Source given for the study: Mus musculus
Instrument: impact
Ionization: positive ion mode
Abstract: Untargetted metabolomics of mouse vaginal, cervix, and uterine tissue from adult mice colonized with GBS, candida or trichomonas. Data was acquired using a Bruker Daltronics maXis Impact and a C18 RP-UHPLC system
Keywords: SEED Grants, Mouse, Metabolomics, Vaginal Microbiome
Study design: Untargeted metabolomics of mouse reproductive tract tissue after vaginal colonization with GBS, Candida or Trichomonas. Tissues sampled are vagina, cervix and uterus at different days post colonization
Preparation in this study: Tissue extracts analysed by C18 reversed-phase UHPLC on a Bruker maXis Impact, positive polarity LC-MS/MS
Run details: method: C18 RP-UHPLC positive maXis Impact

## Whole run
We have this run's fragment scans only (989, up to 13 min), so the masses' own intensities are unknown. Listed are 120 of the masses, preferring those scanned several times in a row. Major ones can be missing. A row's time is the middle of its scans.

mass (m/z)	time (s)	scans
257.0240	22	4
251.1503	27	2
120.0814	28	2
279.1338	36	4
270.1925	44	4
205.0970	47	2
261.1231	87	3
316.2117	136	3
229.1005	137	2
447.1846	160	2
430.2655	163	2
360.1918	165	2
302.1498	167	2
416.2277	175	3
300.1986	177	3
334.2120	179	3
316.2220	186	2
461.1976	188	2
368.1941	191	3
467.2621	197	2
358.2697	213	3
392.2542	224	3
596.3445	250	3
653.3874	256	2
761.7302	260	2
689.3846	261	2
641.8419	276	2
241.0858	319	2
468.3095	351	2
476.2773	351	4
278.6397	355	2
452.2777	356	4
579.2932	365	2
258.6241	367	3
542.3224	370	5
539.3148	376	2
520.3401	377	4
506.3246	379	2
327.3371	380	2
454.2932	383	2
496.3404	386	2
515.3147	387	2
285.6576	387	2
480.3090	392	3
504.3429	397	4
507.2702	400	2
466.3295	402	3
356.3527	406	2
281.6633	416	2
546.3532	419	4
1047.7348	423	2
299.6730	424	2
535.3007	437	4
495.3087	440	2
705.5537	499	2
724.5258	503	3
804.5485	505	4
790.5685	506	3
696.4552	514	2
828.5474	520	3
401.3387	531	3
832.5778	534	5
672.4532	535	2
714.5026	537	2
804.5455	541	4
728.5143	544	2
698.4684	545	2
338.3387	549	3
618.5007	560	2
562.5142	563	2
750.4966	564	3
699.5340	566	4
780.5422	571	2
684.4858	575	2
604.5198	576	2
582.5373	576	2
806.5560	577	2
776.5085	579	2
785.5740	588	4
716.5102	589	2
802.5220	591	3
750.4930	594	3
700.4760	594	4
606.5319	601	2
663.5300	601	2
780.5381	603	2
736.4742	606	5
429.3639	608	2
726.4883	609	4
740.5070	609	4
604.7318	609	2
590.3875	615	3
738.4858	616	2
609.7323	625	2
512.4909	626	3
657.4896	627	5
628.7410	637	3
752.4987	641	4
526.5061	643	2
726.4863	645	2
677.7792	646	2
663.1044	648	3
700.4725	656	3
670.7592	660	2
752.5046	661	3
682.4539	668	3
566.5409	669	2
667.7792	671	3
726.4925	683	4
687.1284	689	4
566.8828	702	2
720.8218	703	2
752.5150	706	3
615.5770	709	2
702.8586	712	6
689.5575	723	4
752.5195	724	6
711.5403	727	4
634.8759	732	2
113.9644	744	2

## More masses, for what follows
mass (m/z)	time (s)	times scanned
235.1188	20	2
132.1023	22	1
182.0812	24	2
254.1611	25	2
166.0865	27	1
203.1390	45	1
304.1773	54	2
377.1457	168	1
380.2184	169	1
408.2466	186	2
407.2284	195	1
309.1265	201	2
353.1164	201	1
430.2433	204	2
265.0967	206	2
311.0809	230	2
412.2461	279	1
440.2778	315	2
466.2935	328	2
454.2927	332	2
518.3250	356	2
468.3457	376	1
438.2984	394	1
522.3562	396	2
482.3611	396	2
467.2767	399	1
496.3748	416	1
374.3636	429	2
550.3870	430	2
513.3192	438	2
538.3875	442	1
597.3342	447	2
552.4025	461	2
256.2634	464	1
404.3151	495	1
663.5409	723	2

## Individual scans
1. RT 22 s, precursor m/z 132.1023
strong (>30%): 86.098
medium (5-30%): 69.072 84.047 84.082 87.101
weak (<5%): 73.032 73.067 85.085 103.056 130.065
[M+H]+ of C6H13NO2; a weak lead is Leucine, CC(C)CC(N)C(=O)O or something close to it. This scan alone may not settle the call.
Fragment ions:
- 86.098: C5H12N+ (CH2O2 lost)

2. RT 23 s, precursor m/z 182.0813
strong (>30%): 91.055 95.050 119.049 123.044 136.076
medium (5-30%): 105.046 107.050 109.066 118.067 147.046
[M+H]+ of Tyrosine (C9H11NO3); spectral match. NC(Cc1ccc(O)cc1)C(=O)O.
Fragment ions:
- 91.055: C7H7+ benzyl/tropylium
- 95.050: C6H7O+ (piece *c1ccc(O)cc1)
- 107.050: C7H7O+ hydroxybenzyl
- 109.066: C7H9O+ (piece *Cc1ccc(O)cc1)
- 118.067: C8H8N+ (CH2O2 + H2O lost)
- 119.049: C8H7O+ (CH5NO2 lost)
- 123.044: C7H7O2+ (C2H5NO lost)
- 136.076: C8H10NO+ tyrosine immonium

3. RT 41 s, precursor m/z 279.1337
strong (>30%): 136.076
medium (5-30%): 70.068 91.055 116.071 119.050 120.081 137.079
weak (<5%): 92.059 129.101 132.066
C14H18N2O4, [M+H]+: tyrosyl-proline or an isomer (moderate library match). c1cc(CC(N)C(=O)N2CCCC2C(=O)O)ccc1O.
Fragment ions:
- 91.055: C7H7+ (C7H12N2O4 lost)
- 116.071: C5H10NO2+ (C9H9NO2 lost)
- 119.050: C8H7O+ (C6H12N2O3 lost)
- 120.081: C8H10N+ (C6H9NO4 lost)
- 132.066: C5H10NO3+ (C9H9NO lost)
- 136.076: C8H10NO+ (C6H9NO3 lost)

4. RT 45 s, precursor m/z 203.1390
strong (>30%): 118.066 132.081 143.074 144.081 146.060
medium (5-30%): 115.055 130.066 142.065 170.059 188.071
[M+H]+ of C9H18N2O3; a weak lead is Ala-Leu, CC(C)CC(NC(=O)C(C)N)C(=O)O or something close to it. Some main peaks are unassigned, so the spectrum may be mixed.

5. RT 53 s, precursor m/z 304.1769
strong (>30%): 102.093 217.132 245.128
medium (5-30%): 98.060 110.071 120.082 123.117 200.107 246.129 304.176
Likely N=C(N)NCCCC1NC(=O)C(Cc2ccccc2)NC1=O or a close isomer (C15H21N5O2, [M+H]+). Class: Carboxylic acids and derivatives.
Fragment ions:
- 98.060: C5H8NO+
- 110.071: C5H8N3+ (C10H14N2O2 lost)
- 120.082: C8H10N+ (C7H12N4O2 lost)
- 123.117: C9H15+ (C6H7N5O2 lost)
- 200.107: C11H12N4+•
- 217.132: C11H15N5+•
- 245.128: C12H15N5O+•
- 304.176: C15H22N5O2+ (precursor)

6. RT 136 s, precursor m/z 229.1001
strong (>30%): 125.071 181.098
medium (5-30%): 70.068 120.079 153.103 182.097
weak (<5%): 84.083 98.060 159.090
[M+H]+ of C10H16N2O2S; a weak lead is cyclo(methionylpropyl), CSCCC1NC(=O)C2CCCN2C1=O or something close to it.
Fragment ions:
- 98.060: C5H8NO+ (C5H9NOS lost)
- 125.071: C6H9N2O+ (C4H8OS lost)
- 153.103: C8H13N2O+ (C2H4OS lost)
- 181.098: C9H13N2O2+ (CH4S lost)

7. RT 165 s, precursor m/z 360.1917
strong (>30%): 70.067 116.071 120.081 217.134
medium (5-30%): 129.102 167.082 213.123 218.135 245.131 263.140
Likely Phe-Pro-Pro, NC(Cc1ccccc1)C(=O)N1CCCC1C(=O)N1CCCC1C(=O)O or a close isomer (C19H25N3O4, [M+H]+). Class: Polypeptides.
Fragment ions:
- 116.071: C5H10NO2+
- 120.081: C8H10N+
- 129.102: C6H13N2O+
- 167.082: C8H11N2O2+ (C11H15NO2 lost)
- 217.134: C13H17N2O+ (C6H9NO3 lost)
- 263.140: C14H19N2O3+ (C5H7NO lost)

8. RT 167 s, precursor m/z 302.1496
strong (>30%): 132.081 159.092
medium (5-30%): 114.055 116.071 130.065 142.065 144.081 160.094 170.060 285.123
Tentative: trp-pro (C16H19N3O3, [M+H]+), NC(Cc1c[nH]c2ccccc12)C(=O)N1CCCC1C(=O)O, or a close isomer.
Fragment ions:
- 132.081: C9H10N+ (C7H10N2O3 lost)
- 144.081: C10H10N+ (C6H10N2O3 lost)
- 159.092: C10H11N2+ (C6H9NO3 lost)
- 170.060: C11H8NO+ (C5H12N2O2 lost)

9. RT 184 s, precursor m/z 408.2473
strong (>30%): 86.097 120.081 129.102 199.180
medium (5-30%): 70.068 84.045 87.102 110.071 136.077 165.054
[M+H]+ of C21H33N3O5; a weak lead is Leu-Ile-Tyr, CCC(C)C(NC(=O)C(N)CC(C)C)C(=O)NC(Cc1ccc(O)cc1)C(=O)O or something close to it.
Ranked candidates for C21H33N3O5 [M+H]+:
- Leu-Ile-Tyr, CCC(C)C(NC(=O)C(N)CC(C)C)C(=O)NC(Cc1ccc(O)cc1)C(=O)O: 0.05
- Leu-Leu-Tyr, CC(C)CC(N)C(=O)NC(CC(C)C)C(=O)NC(Cc1ccc(O)cc1)C(=O)O: 0.05
- Ile-Ile-Tyr, CCC(C)C(N)C(=O)NC(C(=O)NC(Cc1ccc(O)cc1)C(=O)O)C(C)CC: 0.03
- Ile-Leu-Tyr, CCC(C)C(N)C(=O)NC(CC(C)C)C(=O)NC(Cc1ccc(O)cc1)C(=O)O: 0.03
- none of these: 0.84
Fragment ions:
- 84.045: C4H6NO+
- 86.097: C5H12N+
- 110.071: C5H8N3+
- 120.081: C8H10N+
- 129.102: C6H13N2O+
- 136.077: C8H10NO+
- 165.054: C9H9O3+

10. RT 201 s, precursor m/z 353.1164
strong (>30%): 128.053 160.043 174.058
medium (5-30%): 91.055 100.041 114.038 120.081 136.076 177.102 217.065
[M+H]+ of C16H20N2O5S; best candidate, uncertain: Benzylpenicilloic acid, CC1(C)SC(C(NC(=O)Cc2ccccc2)C(=O)O)NC1C(=O)O. Class: Carboxylic acids and derivatives.
Ranked candidates for C16H20N2O5S [M+H]+:
- Benzylpenicilloic acid, CC1(C)SC(C(NC(=O)Cc2ccccc2)C(=O)O)NC1C(=O)O: 0.68
- CC1(C)C(C(=O)O)N2C(=O)C(NC(=O)Cc3ccccc3)C2[SH]1O: 0.07
- none of these: 0.25
Fragment ions:
- 91.055: C7H7+
- 114.038: C5H8NS+
- 120.081: C8H10N+
- 128.053: C6H10NS+
- 136.076: C8H10NO+
- 160.043: C6H10NO2S+ (C10H11NO3 lost)
- 174.058: C7H12NO2S+ (C9H9NO3 lost)
- 177.102: C10H13N2O+ (C6H8O4S lost)
- 217.065: C8H13N2O3S+ (C8H8O2 lost)

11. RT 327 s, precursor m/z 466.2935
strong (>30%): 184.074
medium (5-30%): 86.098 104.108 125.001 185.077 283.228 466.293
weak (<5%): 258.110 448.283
LPC 14:1, C22H44NO7P, [M+H]+; lysophosphatidylcholine by its class-specific fragments.
Fragment ions:
- 104.108: C5H14NO+
- 125.001: C2H6O4P+
- 283.228: C17H31O3+ (C5H14NO4P lost)
- 466.293: C22H45NO7P+ (precursor)

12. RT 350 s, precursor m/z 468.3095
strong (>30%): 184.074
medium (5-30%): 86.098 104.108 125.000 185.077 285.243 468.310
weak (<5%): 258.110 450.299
lysophosphatidylcholine; LPC 14:0; C22H46NO7P; [M+H]+. Branching and the place of the chain on the backbone are not determined.
Fragment ions:
- 104.108: C5H14NO+
- 125.000: C2H6O4P+
- 285.243: C17H33O3+ (C5H14NO4P lost)
- 468.310: C22H47NO7P+ (precursor)

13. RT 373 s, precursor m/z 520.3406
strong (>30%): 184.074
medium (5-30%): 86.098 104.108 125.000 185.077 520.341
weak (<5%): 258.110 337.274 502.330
lysophosphatidylcholine; LPC 18:2; C26H50NO7P; [M+H]+.
Fragment ions:
- 104.108: C5H14NO+
- 125.000: C2H6O4P+
- 502.330: C26H49NO6P+ (H2O lost)
- 520.341: C26H51NO7P+ (precursor)

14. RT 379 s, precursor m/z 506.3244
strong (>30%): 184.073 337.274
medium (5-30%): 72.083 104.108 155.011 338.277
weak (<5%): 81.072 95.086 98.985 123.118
lysophosphatidylcholine; LPC 17:2; C25H48NO7P; [M+H]+.
Fragment ions:
- 95.086: C7H11+
- 98.985: H4O4P+
- 104.108: C5H14NO+
- 123.118: C9H15+
- 155.011: C3H8O5P+
- 337.274: C21H37O3+ (C4H12NO4P lost)

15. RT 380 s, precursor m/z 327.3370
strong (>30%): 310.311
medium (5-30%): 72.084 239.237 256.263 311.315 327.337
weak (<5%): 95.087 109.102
Level 2: palmitoylputrescine | C20H42N2O | [M+H]+ | CCCCCCCCCCCCCCCC(=O)NCCCCN Chain isomers are possible.
Fragment ions:
- 109.102: C8H13+
- 239.237: C16H31O+ (C4H12N2 lost)
- 310.311: C20H40NO+ (NH3 lost)
- 327.337: C20H43N2O+ (precursor)

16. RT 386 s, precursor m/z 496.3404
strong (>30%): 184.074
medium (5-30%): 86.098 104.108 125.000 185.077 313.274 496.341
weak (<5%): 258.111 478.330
[M+H]+ of LPC 16:0, C24H50NO7P (rule-based lipid annotation).
Fragment ions:
- 104.108: C5H14NO+
- 125.000: C2H6O4P+
- 313.274: C19H37O3+ (C5H14NO4P lost)
- 478.330: C24H49NO6P+ (H2O lost)
- 496.341: C24H51NO7P+ (precursor)

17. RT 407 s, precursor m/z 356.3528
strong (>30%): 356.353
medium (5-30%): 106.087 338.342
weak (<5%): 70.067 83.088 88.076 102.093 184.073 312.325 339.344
[M+H]+ of C22H45NO2; a weak lead is n-oleyldiethanolamine, CCCCCCCCC=CCCCCCCCCN(CCO)CCO or something close to it.
Fragment ions:
- 88.076: C4H10NO+
- 106.087: C4H12NO2+
- 338.342: C22H44NO+ (H2O lost)
- 356.353: C22H46NO2+ (precursor)

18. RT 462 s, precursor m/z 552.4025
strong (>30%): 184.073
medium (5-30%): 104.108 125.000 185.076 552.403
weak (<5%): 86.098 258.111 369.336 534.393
Lipid: LPC 20:0 (C28H58NO7P, [M+H]+). The spectrum gives chain length, not branching or attachment site.
Fragment ions:
- 104.108: C5H14NO+
- 125.000: C2H6O4P+
- 369.336: C23H45O3+ (C5H14NO4P lost)
- 534.393: C28H57NO6P+ (H2O lost)
- 552.403: C28H59NO7P+ (precursor)

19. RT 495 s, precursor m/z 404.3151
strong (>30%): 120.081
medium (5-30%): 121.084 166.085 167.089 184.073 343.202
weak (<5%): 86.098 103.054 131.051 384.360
[M+H]+ of C25H41NO3; a weak lead is Phe-C16:0, CCCCCCCCCCCCCCCC(=O)NC(Cc1ccccc1)C(=O)O or something close to it. Class: Carboxylic acids and derivatives. This scan alone may not settle the call.
Fragment ions:
- 103.054: C8H7+
- 120.081: C8H10N+

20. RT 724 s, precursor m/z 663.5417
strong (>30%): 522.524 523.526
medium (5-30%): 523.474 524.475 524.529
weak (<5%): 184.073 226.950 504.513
Lipid PE-Cer 34:0;O2 (C36H75N2O6P, [M+H]+); chains and positions are not fixed.
Fragment ions:
- 522.524: C34H68NO2+ (C2H8NO4P lost)

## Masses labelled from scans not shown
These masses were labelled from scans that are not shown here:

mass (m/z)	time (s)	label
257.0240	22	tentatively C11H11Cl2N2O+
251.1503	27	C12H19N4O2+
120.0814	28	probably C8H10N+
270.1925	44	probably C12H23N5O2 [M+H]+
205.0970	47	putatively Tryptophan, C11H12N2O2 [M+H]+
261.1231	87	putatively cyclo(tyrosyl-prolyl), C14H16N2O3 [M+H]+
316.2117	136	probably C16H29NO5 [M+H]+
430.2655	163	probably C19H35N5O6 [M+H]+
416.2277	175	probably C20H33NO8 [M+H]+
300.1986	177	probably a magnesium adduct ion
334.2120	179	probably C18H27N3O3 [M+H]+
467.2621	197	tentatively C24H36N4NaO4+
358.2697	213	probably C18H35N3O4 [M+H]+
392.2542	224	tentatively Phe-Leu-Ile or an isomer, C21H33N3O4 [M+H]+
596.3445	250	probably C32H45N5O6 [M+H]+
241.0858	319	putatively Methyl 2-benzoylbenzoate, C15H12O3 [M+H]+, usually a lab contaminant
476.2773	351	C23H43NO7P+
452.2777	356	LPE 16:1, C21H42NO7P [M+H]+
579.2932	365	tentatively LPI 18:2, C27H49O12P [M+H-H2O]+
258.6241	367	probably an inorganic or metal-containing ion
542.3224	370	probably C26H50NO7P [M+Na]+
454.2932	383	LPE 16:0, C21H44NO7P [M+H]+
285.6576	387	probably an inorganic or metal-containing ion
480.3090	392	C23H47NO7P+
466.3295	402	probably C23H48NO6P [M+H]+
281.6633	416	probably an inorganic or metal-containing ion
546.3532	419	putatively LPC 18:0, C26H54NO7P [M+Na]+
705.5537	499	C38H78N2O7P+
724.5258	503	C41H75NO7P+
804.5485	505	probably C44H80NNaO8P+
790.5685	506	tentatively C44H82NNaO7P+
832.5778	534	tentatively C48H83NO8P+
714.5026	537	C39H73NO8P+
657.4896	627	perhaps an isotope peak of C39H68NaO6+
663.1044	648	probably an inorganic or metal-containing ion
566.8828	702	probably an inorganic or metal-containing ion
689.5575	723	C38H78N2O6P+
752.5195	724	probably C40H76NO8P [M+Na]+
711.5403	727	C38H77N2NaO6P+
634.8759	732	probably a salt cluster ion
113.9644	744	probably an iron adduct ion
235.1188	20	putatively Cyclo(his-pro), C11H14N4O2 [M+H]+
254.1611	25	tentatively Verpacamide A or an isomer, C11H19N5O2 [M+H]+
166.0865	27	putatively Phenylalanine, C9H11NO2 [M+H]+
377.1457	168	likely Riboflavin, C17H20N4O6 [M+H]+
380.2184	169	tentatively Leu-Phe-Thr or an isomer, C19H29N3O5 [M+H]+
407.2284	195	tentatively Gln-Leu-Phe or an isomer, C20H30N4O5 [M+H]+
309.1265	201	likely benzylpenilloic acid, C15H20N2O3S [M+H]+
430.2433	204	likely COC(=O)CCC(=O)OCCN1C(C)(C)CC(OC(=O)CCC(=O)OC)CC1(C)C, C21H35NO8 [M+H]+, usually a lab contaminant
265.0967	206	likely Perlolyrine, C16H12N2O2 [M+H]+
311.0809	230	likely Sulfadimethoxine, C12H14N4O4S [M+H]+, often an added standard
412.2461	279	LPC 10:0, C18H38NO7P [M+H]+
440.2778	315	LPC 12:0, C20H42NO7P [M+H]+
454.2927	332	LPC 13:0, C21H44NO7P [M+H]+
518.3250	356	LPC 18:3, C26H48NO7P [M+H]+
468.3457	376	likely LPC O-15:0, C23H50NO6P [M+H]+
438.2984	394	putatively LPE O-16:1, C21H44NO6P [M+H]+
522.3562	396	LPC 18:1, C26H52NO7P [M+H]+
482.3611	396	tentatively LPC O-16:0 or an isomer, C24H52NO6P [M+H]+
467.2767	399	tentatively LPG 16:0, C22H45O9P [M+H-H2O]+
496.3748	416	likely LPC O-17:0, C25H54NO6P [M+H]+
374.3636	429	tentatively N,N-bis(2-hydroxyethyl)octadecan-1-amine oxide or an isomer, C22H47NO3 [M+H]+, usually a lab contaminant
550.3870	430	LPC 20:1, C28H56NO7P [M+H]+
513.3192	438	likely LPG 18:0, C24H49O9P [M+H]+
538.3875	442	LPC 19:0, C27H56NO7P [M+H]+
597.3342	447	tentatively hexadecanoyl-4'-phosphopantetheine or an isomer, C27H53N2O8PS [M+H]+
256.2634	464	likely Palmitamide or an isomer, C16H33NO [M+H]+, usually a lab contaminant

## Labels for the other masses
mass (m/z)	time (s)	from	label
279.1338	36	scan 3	tentatively tyrosyl-proline or an isomer, C14H18N2O4 [M+H]+
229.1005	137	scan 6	tentatively cyclo(methionylpropyl) or an isomer, C10H16N2O2S [M+H]+
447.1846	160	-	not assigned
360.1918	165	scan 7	likely Phe-Pro-Pro or an isomer, C19H25N3O4 [M+H]+
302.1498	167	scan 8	tentatively trp-pro or an isomer, C16H19N3O3 [M+H]+
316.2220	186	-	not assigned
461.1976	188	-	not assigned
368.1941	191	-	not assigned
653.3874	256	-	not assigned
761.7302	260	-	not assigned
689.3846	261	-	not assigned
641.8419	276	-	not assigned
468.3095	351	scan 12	LPC 14:0, C22H46NO7P [M+H]+
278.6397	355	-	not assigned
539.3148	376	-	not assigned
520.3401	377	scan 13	LPC 18:2, C26H50NO7P [M+H]+
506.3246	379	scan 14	LPC 17:2, C25H48NO7P [M+H]+
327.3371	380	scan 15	putatively palmitoylputrescine or an isomer, C20H42N2O [M+H]+
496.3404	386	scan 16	LPC 16:0, C24H50NO7P [M+H]+
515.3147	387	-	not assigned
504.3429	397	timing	probably [M+Na]+ of the molecule that gives 482.3611 (tentatively LPC O-16:0 or an isomer)
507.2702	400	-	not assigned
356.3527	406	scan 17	tentatively n-oleyldiethanolamine or an isomer, C22H45NO2 [M+H]+, usually a lab contaminant
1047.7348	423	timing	probably [2M+H]+ of the molecule that gives 546.3532 (putatively LPC 18:0)
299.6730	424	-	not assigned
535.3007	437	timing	probably [M+Na]+ of the molecule that gives 513.3192 (likely LPG 18:0)
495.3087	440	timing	probably [M+H-H2O]+ of the molecule that gives 513.3192 (likely LPG 18:0)
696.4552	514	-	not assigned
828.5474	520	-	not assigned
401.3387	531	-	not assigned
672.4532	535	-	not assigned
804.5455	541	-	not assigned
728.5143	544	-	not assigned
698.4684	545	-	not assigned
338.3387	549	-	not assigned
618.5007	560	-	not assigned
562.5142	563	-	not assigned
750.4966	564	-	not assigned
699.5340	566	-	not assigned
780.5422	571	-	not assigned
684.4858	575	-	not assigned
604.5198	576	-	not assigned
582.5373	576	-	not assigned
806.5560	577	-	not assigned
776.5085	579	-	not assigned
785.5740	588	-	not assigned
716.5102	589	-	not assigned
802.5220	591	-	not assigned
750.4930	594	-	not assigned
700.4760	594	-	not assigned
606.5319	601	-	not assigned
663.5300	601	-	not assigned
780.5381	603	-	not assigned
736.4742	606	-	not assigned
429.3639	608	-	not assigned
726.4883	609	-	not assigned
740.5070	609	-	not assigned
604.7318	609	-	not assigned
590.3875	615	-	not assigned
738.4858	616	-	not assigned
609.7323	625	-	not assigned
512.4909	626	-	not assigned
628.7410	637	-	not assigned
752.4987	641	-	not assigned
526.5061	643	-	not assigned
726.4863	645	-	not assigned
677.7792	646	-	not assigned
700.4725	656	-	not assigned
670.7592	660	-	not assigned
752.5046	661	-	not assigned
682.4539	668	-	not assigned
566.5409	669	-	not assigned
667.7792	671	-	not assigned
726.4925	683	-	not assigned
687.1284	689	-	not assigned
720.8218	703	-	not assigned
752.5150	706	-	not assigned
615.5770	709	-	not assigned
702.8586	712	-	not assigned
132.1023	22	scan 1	tentatively Leucine or an isomer, C6H13NO2 [M+H]+
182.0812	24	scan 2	putatively Tyrosine, C9H11NO3 [M+H]+
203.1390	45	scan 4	tentatively Ala-Leu or an isomer, C9H18N2O3 [M+H]+ (the spectrum may be mixed)
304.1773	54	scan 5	likely N=C(N)NCCCC1NC(=O)C(Cc2ccccc2)NC1=O or an isomer, C15H21N5O2 [M+H]+
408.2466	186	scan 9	tentatively Leu-Ile-Tyr or an isomer, C21H33N3O5 [M+H]+
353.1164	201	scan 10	tentatively Benzylpenicilloic acid, C16H20N2O5S [M+H]+
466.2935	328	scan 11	LPC 14:1, C22H44NO7P [M+H]+
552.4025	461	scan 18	LPC 20:0, C28H58NO7P [M+H]+
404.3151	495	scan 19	tentatively Phe-C16:0 or an isomer, C25H41NO3 [M+H]+
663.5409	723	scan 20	PE-Cer 34:0;O2, C36H75N2O6P [M+H]+

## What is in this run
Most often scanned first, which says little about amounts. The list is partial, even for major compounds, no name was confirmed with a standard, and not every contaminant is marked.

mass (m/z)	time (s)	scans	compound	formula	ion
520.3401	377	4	LPC 18:2	C26H50NO7P	[M+H]+
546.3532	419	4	putatively LPC 18:0	C26H54NO7P	[M+Na]+
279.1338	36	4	tentatively tyrosyl-proline or an isomer	C14H18N2O4	[M+H]+
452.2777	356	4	LPE 16:1	C21H42NO7P	[M+H]+
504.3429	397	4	tentatively LPC O-16:0 or an isomer	C24H52NO6P	probably [M+Na]+
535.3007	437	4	likely LPG 18:0	C24H49O9P	probably [M+Na]+
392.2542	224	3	tentatively Phe-Leu-Ile or an isomer	C21H33N3O4	[M+H]+
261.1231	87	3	putatively cyclo(tyrosyl-prolyl)	C14H16N2O3	[M+H]+
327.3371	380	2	putatively palmitoylputrescine or an isomer	C20H42N2O	[M+H]+
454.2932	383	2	LPE 16:0	C21H44NO7P	[M+H]+
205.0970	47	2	putatively Tryptophan	C11H12N2O2	[M+H]+
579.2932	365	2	tentatively LPI 18:2	C27H49O12P	[M+H-H2O]+
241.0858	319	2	putatively Methyl 2-benzoylbenzoate, usually a lab contaminant	C15H12O3	[M+H]+
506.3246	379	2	LPC 17:2	C25H48NO7P	[M+H]+
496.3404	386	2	LPC 16:0	C24H50NO7P	[M+H]+
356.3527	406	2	tentatively n-oleyldiethanolamine or an isomer, usually a lab contaminant	C22H45NO2	[M+H]+
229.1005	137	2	tentatively cyclo(methionylpropyl) or an isomer	C10H16N2O2S	[M+H]+
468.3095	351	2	LPC 14:0	C22H46NO7P	[M+H]+
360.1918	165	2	likely Phe-Pro-Pro or an isomer	C19H25N3O4	[M+H]+
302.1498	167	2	tentatively trp-pro or an isomer	C16H19N3O3	[M+H]+
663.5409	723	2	PE-Cer 34:0;O2	C36H75N2O6P	[M+H]+
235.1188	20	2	putatively Cyclo(his-pro)	C11H14N4O2	[M+H]+
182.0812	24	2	putatively Tyrosine	C9H11NO3	[M+H]+
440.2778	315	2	LPC 12:0	C20H42NO7P	[M+H]+
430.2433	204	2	likely COC(=O)CCC(=O)OCCN1C(C)(C)CC(OC(=O)CCC(=O)OC)CC1(C)C, usually a lab contaminant	C21H35NO8	[M+H]+
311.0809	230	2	likely Sulfadimethoxine, often an added standard	C12H14N4O4S	[M+H]+
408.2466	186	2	tentatively Leu-Ile-Tyr or an isomer	C21H33N3O5	[M+H]+
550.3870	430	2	LPC 20:1	C28H56NO7P	[M+H]+
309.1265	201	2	likely benzylpenilloic acid	C15H20N2O3S	[M+H]+
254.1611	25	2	tentatively Verpacamide A or an isomer	C11H19N5O2	[M+H]+
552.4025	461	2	LPC 20:0	C28H58NO7P	[M+H]+
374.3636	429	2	tentatively N,N-bis(2-hydroxyethyl)octadecan-1-amine oxide or an isomer, usually a lab contaminant	C22H47NO3	[M+H]+
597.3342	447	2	tentatively hexadecanoyl-4'-phosphopantetheine or an isomer	C27H53N2O8PS	[M+H]+
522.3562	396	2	LPC 18:1	C26H52NO7P	[M+H]+
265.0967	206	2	likely Perlolyrine	C16H12N2O2	[M+H]+
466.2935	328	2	LPC 14:1	C22H44NO7P	[M+H]+
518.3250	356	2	LPC 18:3	C26H48NO7P	[M+H]+
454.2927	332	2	LPC 13:0	C21H44NO7P	[M+H]+
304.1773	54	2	likely N=C(N)NCCCC1NC(=O)C(Cc2ccccc2)NC1=O or an isomer	C15H21N5O2	[M+H]+
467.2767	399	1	tentatively LPG 16:0	C22H45O9P	[M+H-H2O]+
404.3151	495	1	tentatively Phe-C16:0 or an isomer	C25H41NO3	[M+H]+
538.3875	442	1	LPC 19:0	C27H56NO7P	[M+H]+
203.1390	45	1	tentatively Ala-Leu or an isomer (the spectrum may be mixed)	C9H18N2O3	[M+H]+
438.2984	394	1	putatively LPE O-16:1	C21H44NO6P	[M+H]+
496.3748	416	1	likely LPC O-17:0	C25H54NO6P	[M+H]+
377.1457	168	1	likely Riboflavin	C17H20N4O6	[M+H]+
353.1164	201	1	tentatively Benzylpenicilloic acid	C16H20N2O5S	[M+H]+
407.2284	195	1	tentatively Gln-Leu-Phe or an isomer	C20H30N4O5	[M+H]+
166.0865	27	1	putatively Phenylalanine	C9H11NO2	[M+H]+
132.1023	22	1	tentatively Leucine or an isomer	C6H13NO2	[M+H]+
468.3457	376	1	likely LPC O-15:0	C23H50NO6P	[M+H]+
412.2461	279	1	LPC 10:0	C18H38NO7P	[M+H]+
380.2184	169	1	tentatively Leu-Phe-Thr or an isomer	C19H29N3O5	[M+H]+
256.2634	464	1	likely Palmitamide or an isomer, usually a lab contaminant	C16H33NO	[M+H]+